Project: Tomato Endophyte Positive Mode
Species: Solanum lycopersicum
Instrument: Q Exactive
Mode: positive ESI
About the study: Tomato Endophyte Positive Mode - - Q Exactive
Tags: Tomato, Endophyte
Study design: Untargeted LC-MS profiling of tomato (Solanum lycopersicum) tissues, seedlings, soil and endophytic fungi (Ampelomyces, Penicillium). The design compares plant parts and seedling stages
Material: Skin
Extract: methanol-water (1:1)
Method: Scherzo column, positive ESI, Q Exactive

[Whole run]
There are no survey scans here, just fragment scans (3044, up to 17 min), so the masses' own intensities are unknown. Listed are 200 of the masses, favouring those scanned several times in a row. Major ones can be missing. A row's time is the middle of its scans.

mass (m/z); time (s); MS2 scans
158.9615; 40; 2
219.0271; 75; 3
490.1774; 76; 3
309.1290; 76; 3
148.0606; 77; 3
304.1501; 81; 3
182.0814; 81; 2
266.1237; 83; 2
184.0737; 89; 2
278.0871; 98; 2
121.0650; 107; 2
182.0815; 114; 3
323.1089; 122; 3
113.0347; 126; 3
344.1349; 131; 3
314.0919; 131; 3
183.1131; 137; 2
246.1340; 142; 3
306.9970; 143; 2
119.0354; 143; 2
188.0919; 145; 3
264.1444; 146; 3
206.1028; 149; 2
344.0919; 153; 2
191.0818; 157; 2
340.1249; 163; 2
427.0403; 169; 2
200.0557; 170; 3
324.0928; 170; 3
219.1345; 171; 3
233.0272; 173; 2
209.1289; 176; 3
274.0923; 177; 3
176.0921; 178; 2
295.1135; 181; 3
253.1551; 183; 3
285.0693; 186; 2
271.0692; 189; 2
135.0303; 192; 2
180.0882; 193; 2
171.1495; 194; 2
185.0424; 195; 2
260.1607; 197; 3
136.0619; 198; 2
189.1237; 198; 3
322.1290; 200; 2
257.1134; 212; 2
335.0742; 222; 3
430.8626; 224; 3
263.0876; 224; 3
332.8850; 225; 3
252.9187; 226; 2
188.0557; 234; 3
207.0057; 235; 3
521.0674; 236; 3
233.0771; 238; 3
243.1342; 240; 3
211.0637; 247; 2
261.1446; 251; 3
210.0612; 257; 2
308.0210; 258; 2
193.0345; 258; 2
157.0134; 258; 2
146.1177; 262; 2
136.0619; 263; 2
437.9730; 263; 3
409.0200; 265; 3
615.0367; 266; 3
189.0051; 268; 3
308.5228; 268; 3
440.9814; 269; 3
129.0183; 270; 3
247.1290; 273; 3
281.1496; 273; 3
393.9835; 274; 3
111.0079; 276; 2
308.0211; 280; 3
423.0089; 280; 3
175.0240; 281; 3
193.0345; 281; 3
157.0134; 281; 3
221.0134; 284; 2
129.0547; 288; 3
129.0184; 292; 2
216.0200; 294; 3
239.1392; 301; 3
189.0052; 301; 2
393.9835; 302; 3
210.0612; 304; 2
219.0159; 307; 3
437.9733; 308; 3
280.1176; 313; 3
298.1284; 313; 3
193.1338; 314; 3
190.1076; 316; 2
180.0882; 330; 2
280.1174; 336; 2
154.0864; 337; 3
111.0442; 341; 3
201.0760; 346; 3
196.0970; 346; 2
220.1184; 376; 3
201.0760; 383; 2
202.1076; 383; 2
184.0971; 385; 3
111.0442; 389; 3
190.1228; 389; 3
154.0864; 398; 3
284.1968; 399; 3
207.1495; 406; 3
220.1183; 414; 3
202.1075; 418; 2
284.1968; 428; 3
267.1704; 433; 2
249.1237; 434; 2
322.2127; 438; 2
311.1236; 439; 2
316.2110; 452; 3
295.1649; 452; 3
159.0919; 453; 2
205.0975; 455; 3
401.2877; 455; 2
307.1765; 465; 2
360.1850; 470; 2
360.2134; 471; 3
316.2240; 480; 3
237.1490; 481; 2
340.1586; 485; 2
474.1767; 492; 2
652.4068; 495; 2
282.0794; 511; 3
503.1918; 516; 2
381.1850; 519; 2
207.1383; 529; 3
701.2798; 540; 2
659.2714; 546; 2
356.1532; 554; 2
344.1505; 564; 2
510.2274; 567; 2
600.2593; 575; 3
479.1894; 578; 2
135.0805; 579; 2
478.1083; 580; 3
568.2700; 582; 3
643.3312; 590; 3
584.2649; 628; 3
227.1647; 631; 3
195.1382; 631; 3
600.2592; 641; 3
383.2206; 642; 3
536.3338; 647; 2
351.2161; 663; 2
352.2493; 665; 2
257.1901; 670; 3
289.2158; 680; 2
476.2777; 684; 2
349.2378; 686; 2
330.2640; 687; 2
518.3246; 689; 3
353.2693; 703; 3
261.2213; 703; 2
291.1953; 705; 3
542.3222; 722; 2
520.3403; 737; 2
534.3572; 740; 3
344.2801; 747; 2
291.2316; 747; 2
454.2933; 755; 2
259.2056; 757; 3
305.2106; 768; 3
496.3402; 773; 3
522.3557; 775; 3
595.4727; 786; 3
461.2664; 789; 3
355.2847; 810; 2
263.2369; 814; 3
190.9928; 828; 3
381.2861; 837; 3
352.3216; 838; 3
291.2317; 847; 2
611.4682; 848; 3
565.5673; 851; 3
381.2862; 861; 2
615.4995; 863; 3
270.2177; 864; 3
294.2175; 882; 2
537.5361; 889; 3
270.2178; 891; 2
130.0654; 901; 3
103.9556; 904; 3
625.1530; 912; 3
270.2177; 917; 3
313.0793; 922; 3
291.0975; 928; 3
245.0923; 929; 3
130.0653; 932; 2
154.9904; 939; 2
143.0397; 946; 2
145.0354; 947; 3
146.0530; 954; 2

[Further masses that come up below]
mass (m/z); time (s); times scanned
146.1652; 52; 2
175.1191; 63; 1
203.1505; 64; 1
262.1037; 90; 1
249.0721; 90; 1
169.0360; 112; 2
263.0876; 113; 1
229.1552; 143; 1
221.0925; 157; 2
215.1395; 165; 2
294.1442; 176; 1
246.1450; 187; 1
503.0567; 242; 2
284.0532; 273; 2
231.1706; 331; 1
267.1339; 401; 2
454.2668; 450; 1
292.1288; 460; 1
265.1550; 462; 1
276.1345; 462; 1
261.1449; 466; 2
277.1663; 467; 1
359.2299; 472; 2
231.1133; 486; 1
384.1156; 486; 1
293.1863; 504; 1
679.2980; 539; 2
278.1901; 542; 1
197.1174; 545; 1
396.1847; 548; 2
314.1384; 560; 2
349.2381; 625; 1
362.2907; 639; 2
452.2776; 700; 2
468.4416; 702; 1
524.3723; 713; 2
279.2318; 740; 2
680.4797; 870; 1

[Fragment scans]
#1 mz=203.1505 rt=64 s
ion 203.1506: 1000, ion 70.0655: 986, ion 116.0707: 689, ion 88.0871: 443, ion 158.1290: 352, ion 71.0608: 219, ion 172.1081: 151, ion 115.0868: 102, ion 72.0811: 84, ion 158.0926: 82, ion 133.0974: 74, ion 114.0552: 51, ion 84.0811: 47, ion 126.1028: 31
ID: Symmetric dimethylarginine, C8H18N4O2, [M+H]+, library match (level 2). SMILES CN=C(NC)NCCCC(N)C(=O)O The isomer N,N-dimethylarginine (CN(C)C(=N)NCCCC(N)C(=O)O) fits about as well.
Peak formulas, by exact mass:
  70.0655: C4H8N+
  71.0608: C3H7N2+
  72.0811: C4H10N+
  88.0871: C3H10N3+
  115.0868: C5H11N2O+ loss of C3H8N2O
  116.0707: C5H10NO2+ loss of C3H9N3
  126.1028: C6H12N3+ loss of C2H7NO2
  133.0974: C5H13N2O2+ loss of C3H6N2
  158.1290: C7H16N3O+ loss of CH3NO
  172.1081: C7H14N3O2+ loss of CH5N
  203.1506: precursor

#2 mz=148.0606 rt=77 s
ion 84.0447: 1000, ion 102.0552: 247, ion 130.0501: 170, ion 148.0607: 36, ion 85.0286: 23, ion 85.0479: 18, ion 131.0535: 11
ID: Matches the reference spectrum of glutamic acid. Formula C5H9NO4, ion [M+H]+, structure C(CC(=O)O)C(N)C(=O)O.
Peak formulas, by exact mass:
  84.0447: C4H6NO+ loss of CH2O2 + H2O
  85.0286: C4H5O2+ loss of CH5NO2
  102.0552: C4H8NO2+ loss of CH2O2
  130.0501: C5H8NO3+ loss of H2O
  148.0607: precursor

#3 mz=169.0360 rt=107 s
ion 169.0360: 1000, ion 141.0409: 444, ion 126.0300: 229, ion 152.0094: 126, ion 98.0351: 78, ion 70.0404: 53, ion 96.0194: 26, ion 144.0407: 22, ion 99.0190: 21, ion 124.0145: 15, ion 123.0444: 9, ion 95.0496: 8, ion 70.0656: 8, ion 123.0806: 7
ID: Putatively Uric acid (C5H4N4O3, [M+H]+): O=c1[nH]c(=O)c2[nH]c(=O)[nH]c2[nH]1.
Peak formulas, by exact mass:
  96.0194: C3H2N3O+ loss of C2H3NO2
  98.0351: C3H4N3O+ loss of C2HNO2
  124.0145: C4H2N3O2+ loss of CH3NO
  126.0300: C4H4N3O2+ loss of HNCO
  141.0409: C4H5N4O2+ loss of CO
  169.0360: precursor

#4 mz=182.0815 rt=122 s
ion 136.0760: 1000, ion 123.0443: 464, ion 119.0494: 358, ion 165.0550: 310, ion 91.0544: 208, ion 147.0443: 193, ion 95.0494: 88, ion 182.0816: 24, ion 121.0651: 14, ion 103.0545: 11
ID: [M+H]+, C9H11NO3, C(N)(Cc1ccc(O)cc1)C(=O)O, Tyrosine [level 2].
Peak formulas, by exact mass:
  91.0544: C7H7+ loss of C2H5NO3
  95.0494: C6H7O+ loss of C3H5NO2
  119.0494: C8H7O+ loss of CH5NO2
  123.0443: C7H7O2+ loss of C2H5NO
  136.0760: C8H10NO+ loss of CH2O2
  147.0443: C9H7O2+ loss of H2O + NH3
  165.0550: C9H9O3+ loss of NH3
  182.0816: precursor

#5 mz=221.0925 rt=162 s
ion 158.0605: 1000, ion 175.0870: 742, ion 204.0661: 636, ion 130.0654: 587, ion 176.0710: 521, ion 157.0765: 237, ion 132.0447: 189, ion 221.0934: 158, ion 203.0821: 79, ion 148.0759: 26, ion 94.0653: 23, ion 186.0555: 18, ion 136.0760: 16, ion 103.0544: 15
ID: Tentatively Oxindolylalanine, NC(CC1C(=O)Nc2ccccc21)C(=O)O (C11H12N2O3, [M+H]+). Estimated probability 0.60.
Chance of each structure for C11H12N2O3 [M+H]+:
  Oxindolylalanine, NC(CC1C(=O)Nc2ccccc21)C(=O)O: 0.60
  2-amino-3-(5-hydroxy-1H-indol-4-yl)propanoic acid, NC(Cc1c(O)ccc2[nH]ccc12)C(=O)O: 0.04
  3-(4-oxo-2,3-dihydro-1H-quinazolin-2-yl)propanoic acid, O=C(O)CCC1NC(=O)c2ccccc2N1: 0.03
  other: 0.33
Peak formulas, by exact mass:
  130.0654: C9H8N+ loss of C2H5NO3
  132.0447: C8H6NO+ loss of C3H7NO2
  157.0765: C10H9N2+ loss of CH2O2 + H2O
  158.0605: C10H8NO+ loss of CH5NO2
  175.0870: C10H11N2O+ loss of CH2O2
  176.0710: C10H10NO2+ loss of CH3NO
  203.0821: C11H11N2O2+ loss of H2O
  204.0661: C11H10NO3+ loss of NH3
  221.0934: precursor

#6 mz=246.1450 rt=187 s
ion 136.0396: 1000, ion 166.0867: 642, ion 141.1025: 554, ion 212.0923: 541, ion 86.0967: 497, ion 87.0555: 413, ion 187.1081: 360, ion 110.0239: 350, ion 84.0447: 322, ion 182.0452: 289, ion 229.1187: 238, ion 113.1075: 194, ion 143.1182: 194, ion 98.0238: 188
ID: [M+H]+ of C10H19N3O4; a weak lead is Asn-Leu, CC(C)CC(NC(=O)C(N)CC(N)=O)C(=O)O or something close to it. Estimated probability 0.51. Likely class: Carboxylic acids and derivatives.
Chance of each structure for C10H19N3O4 [M+H]+:
  Asn-Leu, CC(C)CC(NC(=O)C(N)CC(N)=O)C(=O)O: 0.40
  Asparaginyl-Isoleucine, CCC(C)C(NC(=O)C(N)CC(N)=O)C(=O)O: 0.05
  other: 0.55
Peak formulas, by exact mass:
  84.0447: C4H6NO+
  86.0967: C5H12N+
  87.0555: C3H7N2O+
  98.0238: C4H4NO2+
  110.0239: C5H4NO2+
  113.1075: C6H13N2+
  136.0396: C7H6NO2+
  141.1025: C7H13N2O+
  143.1182: C7H15N2O+
  166.0867: C9H12NO2+
  187.1081: C8H15N2O3+ loss of C2H5NO
  229.1187: C10H17N2O4+ loss of NH3

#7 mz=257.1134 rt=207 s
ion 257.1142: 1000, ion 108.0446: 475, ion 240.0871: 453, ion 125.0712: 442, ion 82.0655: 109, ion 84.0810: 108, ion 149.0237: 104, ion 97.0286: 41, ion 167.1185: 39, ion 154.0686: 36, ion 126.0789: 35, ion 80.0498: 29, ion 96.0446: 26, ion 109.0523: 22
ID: Tentatively 1-(beta-Ribofuranosyl)-1,4-dihydronicotinamide, NC(=O)C1=CN(C2OC(CO)C(O)C2O)C=CC1 (C11H16N2O5, [M+H]+). Estimated probability 0.50.
Chance of each structure for C11H16N2O5 [M+H]+:
  1-(beta-Ribofuranosyl)-1,4-dihydronicotinamide, NC(=O)C1=CN(C2OC(CO)C(O)C2O)C=CC1: 0.50
  other: 0.50
Peak formulas, by exact mass:
  80.0498: C5H6N+
  82.0655: C5H8N+
  84.0810: C5H10N+
  96.0446: C5H6NO+
  97.0286: C5H5O2+
  108.0446: C6H6NO+
  125.0712: C6H9N2O+
  149.0237: C8H5O3+
  167.1185: C9H15N2O+ loss of C2H2O4
  240.0871: C11H14NO5+ loss of NH3
  257.1142: precursor

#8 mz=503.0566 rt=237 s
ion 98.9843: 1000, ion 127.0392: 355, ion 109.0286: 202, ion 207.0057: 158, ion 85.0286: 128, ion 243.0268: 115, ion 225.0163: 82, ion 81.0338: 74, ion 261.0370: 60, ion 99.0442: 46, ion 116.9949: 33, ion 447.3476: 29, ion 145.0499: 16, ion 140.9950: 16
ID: [M+H]+ of C12H24O17P2; a weak lead is O=P(O)(O)OCC1OC(OC2C(COP(=O)(O)O)OC(O)C(O)C2O)C(O)C(O)C1O or something close to it. Estimated probability 0.51.
Chance of each structure for C12H24O17P2 [M+H]+:
  O=P(O)(O)OCC1OC(OC2C(COP(=O)(O)O)OC(O)C(O)C2O)C(O)C(O)C1O: 0.18
  O=P(O)(O)OCC1OC(OC2OC(COP(=O)(O)O)C(O)C(O)C2O)C(O)C(O)C1O: 0.10
  O=P(O)(O)OCC1OC(OP(=O)(O)OCC2OC(O)C(O)C(O)C2O)C(O)C(O)C1O: 0.09
  O=C(COP(=O)(O)OCC(=O)C(O)C(O)C(O)COP(=O)(O)O)C(O)C(O)C(O)CO: 0.09
  O=P(O)(O)OC1C(O)C(O)C(O)C(O)C1OC1C(O)C(O)C(O)C(O)C1OP(=O)(O)O: 0.05
  other: 0.49
Peak formulas, by exact mass:
  81.0338: C5H5O+
  85.0286: C4H5O2+
  98.9843: H4O4P+
  99.0442: C5H7O2+
  109.0286: C6H5O2+
  127.0392: C6H7O3+
  207.0057: C6H8O6P+
  225.0163: C6H10O7P+
  243.0268: C6H12O8P+
  261.0370: C6H14O9P+

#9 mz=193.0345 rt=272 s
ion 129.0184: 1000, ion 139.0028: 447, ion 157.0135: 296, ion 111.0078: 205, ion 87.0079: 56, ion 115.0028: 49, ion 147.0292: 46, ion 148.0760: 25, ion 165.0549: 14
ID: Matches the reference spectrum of Citric acid. Formula C6H8O7, ion [M+H]+, structure O=C(O)CC(O)(CC(=O)O)C(=O)O.
Peak formulas, by exact mass:
  87.0079: C3H3O3+
  111.0078: C5H3O3+
  115.0028: C4H3O4+ loss of C2H6O3
  129.0184: C5H5O4+ loss of CH2O2 + H2O
  147.0292: C5H7O5+ loss of CH2O2
  157.0135: C6H5O5+ loss of 2 H2O

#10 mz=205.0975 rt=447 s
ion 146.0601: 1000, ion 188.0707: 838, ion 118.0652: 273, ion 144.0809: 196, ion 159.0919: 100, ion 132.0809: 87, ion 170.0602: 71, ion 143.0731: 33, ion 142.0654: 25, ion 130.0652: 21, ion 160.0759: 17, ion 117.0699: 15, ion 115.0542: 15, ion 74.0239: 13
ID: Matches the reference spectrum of Tryptophan. Formula C11H12N2O2, ion [M+H]+, structure NC(Cc1c[nH]c2ccccc12)C(=O)O. Alternative with the same formula: O=C(O)CNCc1c[nH]c2ccccc12.
Peak formulas, by exact mass:
  74.0239: C2H4NO2+
  115.0542: C9H7+ loss of C2H6N2O2
  117.0699: C9H9+ loss of C2H4N2O2
  118.0652: C8H8N+ loss of C3H5NO2
  130.0652: C9H8N+ loss of C2H5NO2
  132.0809: C9H10N+ loss of C2H3NO2
  142.0654: C10H8N+ loss of CH5NO2
  144.0809: C10H10N+ loss of CH3NO2
  146.0601: C9H8NO+ loss of C2H5NO
  159.0919: C10H11N2+ loss of CH2O2
  160.0759: C10H10NO+ loss of CH3NO
  170.0602: C11H8NO+ loss of H2O + NH3
  188.0707: C11H10NO2+ loss of NH3

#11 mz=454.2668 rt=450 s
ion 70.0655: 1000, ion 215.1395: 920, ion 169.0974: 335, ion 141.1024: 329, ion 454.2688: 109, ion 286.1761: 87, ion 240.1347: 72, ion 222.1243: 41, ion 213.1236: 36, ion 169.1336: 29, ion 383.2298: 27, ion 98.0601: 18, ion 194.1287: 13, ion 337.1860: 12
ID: [M+H]+ of C21H35N5O6; probably CC(N)C(=O)N1CCCC1C(=O)NC(C)C(=O)N1CCCC1C(=O)NC(C(=O)O)C(C)C or a near isomer. Estimated probability 0.75.
Peak formulas, by exact mass:
  70.0655: C4H8N+
  141.1024: C7H13N2O+
  169.0974: C8H13N2O2+
  215.1395: C10H19N2O3+
  222.1243: C11H16N3O2+
  240.1347: C11H18N3O3+
  286.1761: C13H24N3O4+
  454.2688: precursor

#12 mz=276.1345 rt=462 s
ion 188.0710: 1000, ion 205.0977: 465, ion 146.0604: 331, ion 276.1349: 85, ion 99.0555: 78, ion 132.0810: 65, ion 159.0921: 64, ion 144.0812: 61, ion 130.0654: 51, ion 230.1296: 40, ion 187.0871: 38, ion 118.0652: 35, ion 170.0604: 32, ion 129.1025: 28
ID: [M+H]+ of C14H17N3O3; probably Alanyl-tryptophan, CC(N)C(=O)NC(Cc1c[nH]c2ccccc12)C(=O)O or a near isomer. Estimated probability 0.73.
Peak formulas, by exact mass:
  99.0555: C4H7N2O+
  130.0654: C9H8N+
  132.0810: C9H10N+
  144.0812: C10H10N+
  146.0604: C9H8NO+
  159.0921: C10H11N2+
  188.0710: C11H10NO2+ loss of C3H8N2O
  205.0977: C11H13N2O2+ loss of C3H5NO
  230.1296: C13H16N3O+ loss of CH2O2
  276.1349: precursor

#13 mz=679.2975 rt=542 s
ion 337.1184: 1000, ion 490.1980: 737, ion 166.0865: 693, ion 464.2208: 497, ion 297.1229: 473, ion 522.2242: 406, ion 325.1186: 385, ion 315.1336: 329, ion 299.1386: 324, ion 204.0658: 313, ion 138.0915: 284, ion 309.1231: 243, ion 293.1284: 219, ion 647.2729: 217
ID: Tentatively Hv-NCC-1, COC(=O)C1C(=O)c2c([nH]c(Cc3[nH]c(C=O)c(C)c3CCO)c2C)C1c1[nH]c(CC2NC(=O)C(C(O)CO)=C2C)c(C)c1CCC(=O)O (C35H42N4O10, [M+H]+). Estimated probability 0.58.
Chance of each structure for C35H42N4O10 [M+H]+:
  Hv-NCC-1, COC(=O)C1C(=O)c2c([nH]c(Cc3[nH]c(C=O)c(C)c3CCO)c2C)C1c1[nH]c(CC2NC(=O)C(C(O)CO)=C2C)c(C)c1CCC(=O)O: 0.58
  other: 0.42
Peak formulas, by exact mass:
  138.0915: C8H12NO+
  166.0865: C9H12NO2+
  204.0658: C11H10NO3+
  293.1284: C18H17N2O2+
  297.1229: C17H17N2O3+
  299.1386: C17H19N2O3+
  309.1231: C18H17N2O3+
  315.1336: C17H19N2O4+
  325.1186: C18H17N2O4+
  337.1184: C19H17N2O4+
  490.1980: C27H28N3O6+
  522.2242: C28H32N3O7+
  647.2729: C34H39N4O9+ loss of CH4O

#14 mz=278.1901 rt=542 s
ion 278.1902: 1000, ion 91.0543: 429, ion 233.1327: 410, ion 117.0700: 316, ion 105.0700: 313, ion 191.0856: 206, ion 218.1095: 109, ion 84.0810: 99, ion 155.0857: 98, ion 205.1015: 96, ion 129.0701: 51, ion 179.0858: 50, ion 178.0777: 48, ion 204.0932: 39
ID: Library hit: Amitriptyline; C20H23N; [M+H]+; CN(C)CCC=C1c2ccccc2CCc2ccccc21.
Peak formulas, by exact mass:
  84.0810: C5H10N+
  91.0543: C7H7+ benzyl/tropylium
  105.0700: C8H9+
  117.0700: C9H9+
  129.0701: C10H9+
  155.0857: C12H11+
  178.0777: C14H10+•
  179.0858: C14H11+ loss of C6H13N
  191.0856: C15H11+ loss of C5H13N
  205.1015: C16H13+ from *C=C1c2ccccc2CCc2ccccc21
  218.1095: C17H14+•
  233.1327: C18H17+ loss of C2H7N
  278.1902: precursor

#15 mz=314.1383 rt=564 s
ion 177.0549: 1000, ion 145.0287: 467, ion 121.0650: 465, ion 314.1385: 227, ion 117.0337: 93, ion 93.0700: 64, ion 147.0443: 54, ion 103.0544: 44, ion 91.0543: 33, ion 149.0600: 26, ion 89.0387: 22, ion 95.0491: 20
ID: feruloyltyramine, C18H19NO4, [M+H]+, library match (level 2). SMILES COc1cc(C=CC(=O)NCCc2ccc(O)cc2)ccc1O.
Peak formulas, by exact mass:
  91.0543: C7H7+ benzyl/tropylium
  93.0700: C7H9+
  103.0544: C8H7+
  117.0337: C8H5O+
  121.0650: C8H9O+ from *CCc1ccc(O)cc1
  145.0287: C9H5O2+
  147.0443: C9H7O2+ coumaroyl acylium
  149.0600: C9H9O2+ from *C=Cc1ccc(O)c(OC)c1
  177.0549: C10H9O3+ feruloyl acylium
  314.1385: precursor

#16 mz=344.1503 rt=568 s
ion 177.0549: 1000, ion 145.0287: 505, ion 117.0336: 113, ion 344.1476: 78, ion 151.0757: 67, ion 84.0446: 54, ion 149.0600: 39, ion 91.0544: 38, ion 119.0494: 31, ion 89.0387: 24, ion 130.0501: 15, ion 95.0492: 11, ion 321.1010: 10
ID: C19H21NO5, seen as [M+H]+. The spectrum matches n-feruloyl-3-methoxytyramine, COc1cc(C=CC(O)=NCCc2ccc(O)c(OC)c2)ccc1O (MSI level 2).
Peak formulas, by exact mass:
  95.0492: C6H7O+
  117.0336: C8H5O+
  119.0494: C8H7O+
  145.0287: C9H5O2+
  149.0600: C9H9O2+
  151.0757: C9H11O2+
  177.0549: C10H9O3+
  344.1476: precursor

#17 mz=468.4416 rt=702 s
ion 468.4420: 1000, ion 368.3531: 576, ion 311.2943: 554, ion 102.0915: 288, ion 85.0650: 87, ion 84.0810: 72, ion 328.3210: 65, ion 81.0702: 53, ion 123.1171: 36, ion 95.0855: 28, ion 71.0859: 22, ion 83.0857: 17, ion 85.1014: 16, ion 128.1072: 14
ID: [M+H]+ of C29H57NO3; probably CCCCCCCCCCCCCCCCCC(=O)OCCN1C(C)(C)CC(O)CC1(C)C or a near isomer. Estimated probability 0.71. Likely class: Fatty Acyls.
Peak formulas, by exact mass:
  81.0702: C6H9+
  84.0810: C5H10N+
  85.0650: C5H9O+
  95.0855: C7H11+
  102.0915: C5H12NO+
  123.1171: C9H15+
  311.2943: C20H39O2+
  328.3210: C20H42NO2+
  368.3531: C23H46NO2+
  468.4420: precursor

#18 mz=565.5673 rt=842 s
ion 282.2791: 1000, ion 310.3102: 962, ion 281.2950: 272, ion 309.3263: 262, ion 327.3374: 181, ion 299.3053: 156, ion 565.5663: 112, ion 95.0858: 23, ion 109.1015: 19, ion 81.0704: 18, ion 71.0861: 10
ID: [M+H]+ of C36H72N2O2; probably N-[2-(hexadecanoylamino)ethyl]octadecanamide, CCCCCCCCCCCCCCCCCC(=O)NCCNC(=O)CCCCCCCCCCCCCCC or a near isomer. Estimated probability 0.73.
Peak formulas, by exact mass:
  281.2950: C18H37N2+
  282.2791: C18H36NO+
  299.3053: C18H39N2O+
  309.3263: C20H41N2+
  310.3102: C20H40NO+
  327.3374: C20H43N2O+
  565.5663: precursor

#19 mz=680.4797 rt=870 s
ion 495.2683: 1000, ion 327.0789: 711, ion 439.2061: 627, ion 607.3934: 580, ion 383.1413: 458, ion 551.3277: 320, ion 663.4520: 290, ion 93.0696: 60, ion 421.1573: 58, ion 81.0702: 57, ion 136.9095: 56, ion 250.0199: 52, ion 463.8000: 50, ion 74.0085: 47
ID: [M+NH4]+ of C42H63O4P, probably Tris(2,4-di-tert-butylphenyl)phosphate, CC(C)(C)c1ccc(OP(=O)(Oc2ccc(C(C)(C)C)cc2C(C)(C)C)Oc2ccc(C(C)(C)C)cc2C(C)(C)C)c(C(C)(C)C)c1. Estimated probability 0.82.
Chance of each structure for C42H63O4P [M+NH4]+:
  Tris(2,4-di-tert-butylphenyl)phosphate, CC(C)(C)c1ccc(OP(=O)(Oc2ccc(C(C)(C)C)cc2C(C)(C)C)Oc2ccc(C(C)(C)C)cc2C(C)(C)C)c(C(C)(C)C)c1: 0.82
  other: 0.18
Peak formulas, by exact mass:
  81.0702: C6H9+
  93.0696: C7H9+
  327.0789: C18H16O4P+
  383.1413: C22H24O4P+
  439.2061: C26H32O4P+
  495.2683: C30H40O4P+
  551.3277: C34H48O4P+
  607.3934: C38H56O4P+ loss of C4H11N
  663.4520: C42H64O4P+ loss of NH3

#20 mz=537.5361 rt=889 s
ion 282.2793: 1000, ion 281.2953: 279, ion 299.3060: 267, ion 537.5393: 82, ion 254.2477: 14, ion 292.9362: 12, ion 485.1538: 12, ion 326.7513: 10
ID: [M+H]+ of C34H68N2O2; probably N-[2-(hexadecanoylamino)ethyl]hexadecanamide, CCCCCCCCCCCCCCCC(=O)NCCNC(=O)CCCCCCCCCCCCCCC or a near isomer. Estimated probability 0.73.
Peak formulas, by exact mass:
  281.2953: C18H37N2+
  282.2793: C18H36NO+
  299.3060: C18H39N2O+
  537.5393: precursor

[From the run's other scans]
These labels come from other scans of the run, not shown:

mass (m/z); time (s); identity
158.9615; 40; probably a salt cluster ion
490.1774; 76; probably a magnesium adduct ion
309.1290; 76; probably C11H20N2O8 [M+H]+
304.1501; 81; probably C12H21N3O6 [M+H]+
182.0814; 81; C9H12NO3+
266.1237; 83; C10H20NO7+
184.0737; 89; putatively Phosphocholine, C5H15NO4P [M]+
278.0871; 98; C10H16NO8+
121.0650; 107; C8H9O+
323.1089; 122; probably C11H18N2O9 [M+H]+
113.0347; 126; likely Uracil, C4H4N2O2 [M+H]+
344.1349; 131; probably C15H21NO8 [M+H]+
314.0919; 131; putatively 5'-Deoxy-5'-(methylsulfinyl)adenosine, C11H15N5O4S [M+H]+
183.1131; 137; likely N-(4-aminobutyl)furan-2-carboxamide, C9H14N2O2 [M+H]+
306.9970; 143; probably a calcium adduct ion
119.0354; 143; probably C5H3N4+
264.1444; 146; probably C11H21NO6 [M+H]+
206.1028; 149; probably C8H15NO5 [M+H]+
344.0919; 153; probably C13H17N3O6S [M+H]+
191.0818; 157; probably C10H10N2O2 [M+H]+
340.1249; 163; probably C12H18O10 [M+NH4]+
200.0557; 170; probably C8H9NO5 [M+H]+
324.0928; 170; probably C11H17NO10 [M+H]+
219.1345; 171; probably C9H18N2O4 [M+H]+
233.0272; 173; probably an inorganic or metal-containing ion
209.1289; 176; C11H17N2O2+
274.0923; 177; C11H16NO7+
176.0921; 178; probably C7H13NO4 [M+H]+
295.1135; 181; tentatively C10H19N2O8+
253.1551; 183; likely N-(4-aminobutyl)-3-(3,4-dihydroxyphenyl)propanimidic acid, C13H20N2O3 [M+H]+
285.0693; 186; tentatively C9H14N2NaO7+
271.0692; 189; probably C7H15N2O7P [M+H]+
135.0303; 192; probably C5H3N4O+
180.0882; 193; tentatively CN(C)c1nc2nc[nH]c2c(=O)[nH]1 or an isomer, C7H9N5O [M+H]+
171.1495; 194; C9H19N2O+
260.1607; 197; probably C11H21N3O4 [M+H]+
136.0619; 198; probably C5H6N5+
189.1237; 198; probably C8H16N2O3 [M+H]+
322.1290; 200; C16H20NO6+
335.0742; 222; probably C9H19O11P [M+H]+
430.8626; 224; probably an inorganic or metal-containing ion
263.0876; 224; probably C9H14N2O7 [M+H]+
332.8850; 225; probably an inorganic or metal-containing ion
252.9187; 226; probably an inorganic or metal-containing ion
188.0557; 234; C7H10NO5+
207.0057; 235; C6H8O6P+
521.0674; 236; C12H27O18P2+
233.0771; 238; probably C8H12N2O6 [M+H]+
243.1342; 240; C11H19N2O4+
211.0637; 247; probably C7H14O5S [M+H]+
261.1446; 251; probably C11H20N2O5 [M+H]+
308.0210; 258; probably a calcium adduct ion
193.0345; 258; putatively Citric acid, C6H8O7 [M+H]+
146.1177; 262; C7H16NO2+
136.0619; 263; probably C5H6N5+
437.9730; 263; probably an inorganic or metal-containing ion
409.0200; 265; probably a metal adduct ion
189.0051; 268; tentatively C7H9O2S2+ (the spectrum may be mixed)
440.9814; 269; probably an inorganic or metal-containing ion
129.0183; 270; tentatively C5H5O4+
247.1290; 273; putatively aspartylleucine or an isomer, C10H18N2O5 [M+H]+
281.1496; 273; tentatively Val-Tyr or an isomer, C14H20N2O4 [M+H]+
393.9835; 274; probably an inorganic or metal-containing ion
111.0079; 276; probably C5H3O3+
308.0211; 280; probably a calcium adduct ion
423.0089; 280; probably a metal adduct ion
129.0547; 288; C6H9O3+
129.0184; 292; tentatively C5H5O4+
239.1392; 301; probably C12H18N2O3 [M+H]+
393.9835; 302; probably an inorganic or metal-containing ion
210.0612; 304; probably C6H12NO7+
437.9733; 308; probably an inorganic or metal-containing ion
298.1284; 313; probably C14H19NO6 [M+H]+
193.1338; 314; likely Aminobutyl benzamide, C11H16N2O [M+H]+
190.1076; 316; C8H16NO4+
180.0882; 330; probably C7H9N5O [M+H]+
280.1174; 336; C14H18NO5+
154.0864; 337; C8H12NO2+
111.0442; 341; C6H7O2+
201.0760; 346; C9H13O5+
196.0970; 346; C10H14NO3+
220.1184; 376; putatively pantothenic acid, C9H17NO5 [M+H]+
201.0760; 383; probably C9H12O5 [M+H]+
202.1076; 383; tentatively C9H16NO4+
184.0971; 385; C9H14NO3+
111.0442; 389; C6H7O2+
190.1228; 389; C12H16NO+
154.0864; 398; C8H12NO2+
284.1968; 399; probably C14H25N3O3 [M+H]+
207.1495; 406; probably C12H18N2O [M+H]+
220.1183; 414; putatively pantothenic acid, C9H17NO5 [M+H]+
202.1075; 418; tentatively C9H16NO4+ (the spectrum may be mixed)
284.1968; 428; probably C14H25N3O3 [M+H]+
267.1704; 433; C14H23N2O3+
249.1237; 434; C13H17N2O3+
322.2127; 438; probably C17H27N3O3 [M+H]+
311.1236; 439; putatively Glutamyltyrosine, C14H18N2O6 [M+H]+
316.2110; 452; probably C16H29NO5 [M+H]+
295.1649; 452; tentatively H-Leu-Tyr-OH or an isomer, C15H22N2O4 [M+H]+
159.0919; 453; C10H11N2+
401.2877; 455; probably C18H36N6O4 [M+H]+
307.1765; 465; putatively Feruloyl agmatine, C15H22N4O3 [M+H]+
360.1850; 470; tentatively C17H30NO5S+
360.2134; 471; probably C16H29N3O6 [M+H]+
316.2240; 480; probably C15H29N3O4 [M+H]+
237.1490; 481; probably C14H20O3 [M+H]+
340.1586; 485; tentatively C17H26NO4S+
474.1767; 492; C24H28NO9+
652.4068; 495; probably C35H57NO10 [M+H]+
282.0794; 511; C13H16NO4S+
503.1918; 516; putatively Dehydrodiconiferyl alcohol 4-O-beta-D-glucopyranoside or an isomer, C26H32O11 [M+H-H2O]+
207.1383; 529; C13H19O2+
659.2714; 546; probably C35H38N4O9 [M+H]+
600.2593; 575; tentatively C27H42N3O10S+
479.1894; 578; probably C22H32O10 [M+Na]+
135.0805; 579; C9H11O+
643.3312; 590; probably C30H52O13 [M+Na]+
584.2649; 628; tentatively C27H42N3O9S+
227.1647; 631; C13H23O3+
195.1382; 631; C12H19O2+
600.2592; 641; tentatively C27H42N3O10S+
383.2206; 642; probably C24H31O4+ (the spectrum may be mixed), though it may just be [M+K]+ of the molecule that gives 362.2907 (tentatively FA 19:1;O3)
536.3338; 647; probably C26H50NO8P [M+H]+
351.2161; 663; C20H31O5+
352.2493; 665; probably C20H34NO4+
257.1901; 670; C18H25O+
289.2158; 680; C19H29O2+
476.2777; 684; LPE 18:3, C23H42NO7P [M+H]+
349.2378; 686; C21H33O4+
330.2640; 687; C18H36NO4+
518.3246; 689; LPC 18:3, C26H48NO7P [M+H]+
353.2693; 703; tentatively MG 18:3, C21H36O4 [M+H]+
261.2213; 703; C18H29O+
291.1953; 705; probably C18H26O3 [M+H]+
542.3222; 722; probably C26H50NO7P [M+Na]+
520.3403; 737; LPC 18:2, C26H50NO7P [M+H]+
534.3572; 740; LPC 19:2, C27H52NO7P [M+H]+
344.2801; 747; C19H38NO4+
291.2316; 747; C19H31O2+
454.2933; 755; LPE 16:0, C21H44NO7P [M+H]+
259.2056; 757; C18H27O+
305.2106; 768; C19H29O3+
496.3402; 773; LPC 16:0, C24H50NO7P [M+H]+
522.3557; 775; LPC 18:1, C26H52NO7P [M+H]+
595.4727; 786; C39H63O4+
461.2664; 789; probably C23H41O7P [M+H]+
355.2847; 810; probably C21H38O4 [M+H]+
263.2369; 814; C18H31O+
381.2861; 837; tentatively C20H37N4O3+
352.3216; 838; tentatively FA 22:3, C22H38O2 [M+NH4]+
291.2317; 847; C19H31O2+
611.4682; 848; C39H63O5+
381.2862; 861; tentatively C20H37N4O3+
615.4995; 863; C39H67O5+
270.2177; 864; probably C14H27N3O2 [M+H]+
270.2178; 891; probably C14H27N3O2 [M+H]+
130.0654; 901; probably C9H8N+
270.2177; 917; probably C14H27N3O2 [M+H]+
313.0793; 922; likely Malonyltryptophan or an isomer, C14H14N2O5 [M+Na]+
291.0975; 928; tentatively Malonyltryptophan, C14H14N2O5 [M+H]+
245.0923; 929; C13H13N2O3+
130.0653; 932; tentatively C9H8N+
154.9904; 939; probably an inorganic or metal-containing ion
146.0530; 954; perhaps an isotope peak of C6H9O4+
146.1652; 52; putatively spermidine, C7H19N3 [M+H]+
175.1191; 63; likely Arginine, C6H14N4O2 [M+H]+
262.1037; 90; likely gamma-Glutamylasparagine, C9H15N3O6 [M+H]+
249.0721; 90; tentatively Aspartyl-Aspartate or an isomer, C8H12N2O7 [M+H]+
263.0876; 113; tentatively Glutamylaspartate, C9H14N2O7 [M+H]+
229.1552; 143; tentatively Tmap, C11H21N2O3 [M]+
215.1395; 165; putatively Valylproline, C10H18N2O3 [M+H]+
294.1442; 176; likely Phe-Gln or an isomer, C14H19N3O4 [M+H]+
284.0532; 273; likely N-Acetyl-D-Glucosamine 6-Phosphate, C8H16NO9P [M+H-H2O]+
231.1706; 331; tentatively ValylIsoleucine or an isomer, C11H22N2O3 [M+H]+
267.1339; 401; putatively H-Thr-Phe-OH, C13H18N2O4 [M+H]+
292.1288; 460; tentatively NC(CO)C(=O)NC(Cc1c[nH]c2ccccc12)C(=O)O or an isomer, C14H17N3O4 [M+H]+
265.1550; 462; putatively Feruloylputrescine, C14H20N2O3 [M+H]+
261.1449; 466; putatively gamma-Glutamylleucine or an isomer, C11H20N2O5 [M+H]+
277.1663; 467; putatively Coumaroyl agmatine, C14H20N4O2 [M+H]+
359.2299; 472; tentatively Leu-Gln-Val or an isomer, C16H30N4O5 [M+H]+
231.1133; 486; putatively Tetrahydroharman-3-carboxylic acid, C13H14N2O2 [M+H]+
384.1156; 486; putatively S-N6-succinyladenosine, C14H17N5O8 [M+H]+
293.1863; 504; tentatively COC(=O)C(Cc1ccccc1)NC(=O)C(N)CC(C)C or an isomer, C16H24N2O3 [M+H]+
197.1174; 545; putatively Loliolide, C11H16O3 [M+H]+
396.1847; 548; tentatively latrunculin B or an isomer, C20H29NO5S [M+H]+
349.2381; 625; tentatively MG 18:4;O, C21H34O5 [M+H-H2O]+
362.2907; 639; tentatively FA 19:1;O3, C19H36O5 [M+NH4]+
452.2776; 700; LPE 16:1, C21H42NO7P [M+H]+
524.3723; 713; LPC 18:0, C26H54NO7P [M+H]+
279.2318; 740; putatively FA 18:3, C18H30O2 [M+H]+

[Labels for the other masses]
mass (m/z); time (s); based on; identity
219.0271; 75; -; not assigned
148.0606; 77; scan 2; putatively glutamic acid, C5H9NO4 [M+H]+
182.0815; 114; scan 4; putatively Tyrosine, C9H11NO3 [M+H]+
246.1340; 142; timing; probably [M+H-H2O]+ of the molecule that gives 264.1444 (C11H21NO6)
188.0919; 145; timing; probably [M+H-H2O]+ of the molecule that gives 206.1028 (C8H15NO5)
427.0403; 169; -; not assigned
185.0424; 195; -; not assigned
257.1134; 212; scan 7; tentatively 1-(beta-Ribofuranosyl)-1,4-dihydronicotinamide, C11H16N2O5 [M+H]+
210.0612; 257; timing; probably [M+NH4]+ of the molecule that gives 193.0345 (putatively Citric acid)
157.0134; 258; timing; probably [M+H-2H2O]+ of the molecule that gives 193.0345 (putatively Citric acid)
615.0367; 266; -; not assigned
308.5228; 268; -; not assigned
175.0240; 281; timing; probably [M+H-H2O]+ of the molecule that gives 193.0345 (putatively Citric acid)
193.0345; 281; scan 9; putatively Citric acid, C6H8O7 [M+H]+
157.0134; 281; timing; probably [M+H-2H2O]+ of the molecule that gives 193.0345 (putatively Citric acid)
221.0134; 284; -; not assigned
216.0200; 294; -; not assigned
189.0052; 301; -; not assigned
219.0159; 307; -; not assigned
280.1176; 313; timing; probably [M+H-H2O]+ of the molecule that gives 298.1284 (C14H19NO6)
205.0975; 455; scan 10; putatively Tryptophan or an isomer, C11H12N2O2 [M+H]+
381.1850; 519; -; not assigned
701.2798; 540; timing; probably [M+Na]+ of the molecule that gives 679.2980 (tentatively Hv-NCC-1)
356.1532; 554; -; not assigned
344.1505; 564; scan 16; putatively n-feruloyl-3-methoxytyramine, C19H21NO5 [M+H]+
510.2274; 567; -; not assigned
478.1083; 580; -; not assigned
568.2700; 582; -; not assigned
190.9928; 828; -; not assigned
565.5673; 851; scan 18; likely N-[2-(hexadecanoylamino)ethyl]octadecanamide or an isomer, C36H72N2O2 [M+H]+, usually a lab contaminant
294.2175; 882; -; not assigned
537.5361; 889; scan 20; likely N-[2-(hexadecanoylamino)ethyl]hexadecanamide or an isomer, C34H68N2O2 [M+H]+, usually a lab contaminant
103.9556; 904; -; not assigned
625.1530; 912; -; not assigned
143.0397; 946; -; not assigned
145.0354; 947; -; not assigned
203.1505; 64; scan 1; putatively Symmetric dimethylarginine or an isomer, C8H18N4O2 [M+H]+
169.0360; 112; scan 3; putatively Uric acid, C5H4N4O3 [M+H]+
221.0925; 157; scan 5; tentatively Oxindolylalanine, C11H12N2O3 [M+H]+
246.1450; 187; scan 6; tentatively Asn-Leu or an isomer, C10H19N3O4 [M+H]+
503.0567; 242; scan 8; tentatively O=P(O)(O)OCC1OC(OC2C(COP(=O)(O)O)OC(O)C(O)C2O)C(O)C(O)C1O or an isomer, C12H24O17P2 [M+H]+
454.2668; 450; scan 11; likely CC(N)C(=O)N1CCCC1C(=O)NC(C)C(=O)N1CCCC1C(=O)NC(C(=O)O)C(C)C or an isomer, C21H35N5O6 [M+H]+
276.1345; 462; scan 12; likely Alanyl-tryptophan or an isomer, C14H17N3O3 [M+H]+
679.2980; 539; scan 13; tentatively Hv-NCC-1, C35H42N4O10 [M+H]+
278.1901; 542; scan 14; putatively Amitriptyline, C20H23N [M+H]+
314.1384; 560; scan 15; putatively feruloyltyramine, C18H19NO4 [M+H]+
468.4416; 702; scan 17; likely CCCCCCCCCCCCCCCCCC(=O)OCCN1C(C)(C)CC(O)CC1(C)C or an isomer, C29H57NO3 [M+H]+, usually a lab contaminant
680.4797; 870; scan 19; likely Tris(2,4-di-tert-butylphenyl)phosphate, C42H63O4P [M+NH4]+, usually a lab contaminant

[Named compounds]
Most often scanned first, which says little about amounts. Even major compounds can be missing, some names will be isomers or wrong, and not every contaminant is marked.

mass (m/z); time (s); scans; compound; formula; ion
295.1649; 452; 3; tentatively H-Leu-Tyr-OH or an isomer; C15H22N2O4; [M+H]+
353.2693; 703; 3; tentatively MG 18:3; C21H36O4; [M+H]+
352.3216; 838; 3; tentatively FA 22:3; C22H38O2; [M+NH4]+
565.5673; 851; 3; likely N-[2-(hexadecanoylamino)ethyl]octadecanamide or an isomer, usually a lab contaminant; C36H72N2O2; [M+H]+
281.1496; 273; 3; tentatively Val-Tyr or an isomer; C14H20N2O4; [M+H]+
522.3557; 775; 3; LPC 18:1; C26H52NO7P; [M+H]+
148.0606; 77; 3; putatively glutamic acid; C5H9NO4; [M+H]+
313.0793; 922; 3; likely Malonyltryptophan or an isomer; C14H14N2O5; [M+Na]+
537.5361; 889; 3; likely N-[2-(hexadecanoylamino)ethyl]hexadecanamide or an isomer, usually a lab contaminant; C34H68N2O2; [M+H]+
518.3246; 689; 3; LPC 18:3; C26H48NO7P; [M+H]+
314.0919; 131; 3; putatively 5'-Deoxy-5'-(methylsulfinyl)adenosine; C11H15N5O4S; [M+H]+
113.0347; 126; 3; likely Uracil; C4H4N2O2; [M+H]+
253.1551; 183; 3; likely N-(4-aminobutyl)-3-(3,4-dihydroxyphenyl)propanimidic acid; C13H20N2O3; [M+H]+
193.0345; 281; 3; putatively Citric acid; C6H8O7; [M+H]+
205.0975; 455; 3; putatively Tryptophan or an isomer; C11H12N2O2; [M+H]+
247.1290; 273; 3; putatively aspartylleucine or an isomer; C10H18N2O5; [M+H]+
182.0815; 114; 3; putatively Tyrosine; C9H11NO3; [M+H]+
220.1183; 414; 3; putatively pantothenic acid; C9H17NO5; [M+H]+
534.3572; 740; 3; LPC 19:2; C27H52NO7P; [M+H]+
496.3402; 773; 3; LPC 16:0; C24H50NO7P; [M+H]+
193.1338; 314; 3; likely Aminobutyl benzamide; C11H16N2O; [M+H]+
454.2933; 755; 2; LPE 16:0; C21H44NO7P; [M+H]+
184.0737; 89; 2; putatively Phosphocholine; C5H15NO4P; [M]+
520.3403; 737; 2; LPC 18:2; C26H50NO7P; [M+H]+
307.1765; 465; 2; putatively Feruloyl agmatine; C15H22N4O3; [M+H]+
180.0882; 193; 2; tentatively CN(C)c1nc2nc[nH]c2c(=O)[nH]1 or an isomer; C7H9N5O; [M+H]+
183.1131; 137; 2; likely N-(4-aminobutyl)furan-2-carboxamide; C9H14N2O2; [M+H]+
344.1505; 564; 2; putatively n-feruloyl-3-methoxytyramine; C19H21NO5; [M+H]+
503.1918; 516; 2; putatively Dehydrodiconiferyl alcohol 4-O-beta-D-glucopyranoside or an isomer; C26H32O11; [M+H-H2O]+
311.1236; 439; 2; putatively Glutamyltyrosine; C14H18N2O6; [M+H]+
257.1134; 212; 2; tentatively 1-(beta-Ribofuranosyl)-1,4-dihydronicotinamide; C11H16N2O5; [M+H]+
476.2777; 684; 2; LPE 18:3; C23H42NO7P; [M+H]+
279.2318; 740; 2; putatively FA 18:3; C18H30O2; [M+H]+
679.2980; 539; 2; tentatively Hv-NCC-1; C35H42N4O10; [M+H]+
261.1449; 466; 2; putatively gamma-Glutamylleucine or an isomer; C11H20N2O5; [M+H]+
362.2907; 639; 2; tentatively FA 19:1;O3; C19H36O5; [M+NH4]+
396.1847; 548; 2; tentatively latrunculin B or an isomer; C20H29NO5S; [M+H]+
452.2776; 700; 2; LPE 16:1; C21H42NO7P; [M+H]+
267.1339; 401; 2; putatively H-Thr-Phe-OH; C13H18N2O4; [M+H]+
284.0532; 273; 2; likely N-Acetyl-D-Glucosamine 6-Phosphate; C8H16NO9P; [M+H-H2O]+
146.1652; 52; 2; putatively spermidine; C7H19N3; [M+H]+
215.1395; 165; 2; putatively Valylproline; C10H18N2O3; [M+H]+
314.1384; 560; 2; putatively feruloyltyramine; C18H19NO4; [M+H]+
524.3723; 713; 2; LPC 18:0; C26H54NO7P; [M+H]+
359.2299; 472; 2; tentatively Leu-Gln-Val or an isomer; C16H30N4O5; [M+H]+
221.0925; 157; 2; tentatively Oxindolylalanine; C11H12N2O3; [M+H]+
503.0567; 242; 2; tentatively O=P(O)(O)OCC1OC(OC2C(COP(=O)(O)O)OC(O)C(O)C2O)C(O)C(O)C1O or an isomer; C12H24O17P2; [M+H]+
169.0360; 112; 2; putatively Uric acid; C5H4N4O3; [M+H]+
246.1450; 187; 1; tentatively Asn-Leu or an isomer; C10H19N3O4; [M+H]+
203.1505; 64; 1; putatively Symmetric dimethylarginine or an isomer; C8H18N4O2; [M+H]+
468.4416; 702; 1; likely CCCCCCCCCCCCCCCCCC(=O)OCCN1C(C)(C)CC(O)CC1(C)C or an isomer, usually a lab contaminant; C29H57NO3; [M+H]+
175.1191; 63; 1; likely Arginine; C6H14N4O2; [M+H]+
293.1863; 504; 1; tentatively COC(=O)C(Cc1ccccc1)NC(=O)C(N)CC(C)C or an isomer; C16H24N2O3; [M+H]+
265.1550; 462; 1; putatively Feruloylputrescine; C14H20N2O3; [M+H]+
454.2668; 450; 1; likely CC(N)C(=O)N1CCCC1C(=O)NC(C)C(=O)N1CCCC1C(=O)NC(C(=O)O)C(C)C or an isomer; C21H35N5O6; [M+H]+
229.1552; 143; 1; tentatively Tmap; C11H21N2O3; [M]+
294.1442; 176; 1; likely Phe-Gln or an isomer; C14H19N3O4; [M+H]+
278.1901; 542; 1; putatively Amitriptyline; C20H23N; [M+H]+
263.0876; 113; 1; tentatively Glutamylaspartate; C9H14N2O7; [M+H]+
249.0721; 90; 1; tentatively Aspartyl-Aspartate or an isomer; C8H12N2O7; [M+H]+
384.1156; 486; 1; putatively S-N6-succinyladenosine; C14H17N5O8; [M+H]+
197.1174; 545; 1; putatively Loliolide; C11H16O3; [M+H]+
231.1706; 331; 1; tentatively ValylIsoleucine or an isomer; C11H22N2O3; [M+H]+
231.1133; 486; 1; putatively Tetrahydroharman-3-carboxylic acid; C13H14N2O2; [M+H]+
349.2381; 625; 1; tentatively MG 18:4;O; C21H34O5; [M+H-H2O]+
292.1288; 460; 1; tentatively NC(CO)C(=O)NC(Cc1c[nH]c2ccccc12)C(=O)O or an isomer; C14H17N3O4; [M+H]+
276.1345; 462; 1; likely Alanyl-tryptophan or an isomer; C14H17N3O3; [M+H]+
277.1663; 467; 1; putatively Coumaroyl agmatine; C14H20N4O2; [M+H]+
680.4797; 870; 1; likely Tris(2,4-di-tert-butylphenyl)phosphate, usually a lab contaminant; C42H63O4P; [M+NH4]+
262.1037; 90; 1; likely gamma-Glutamylasparagine; C9H15N3O6; [M+H]+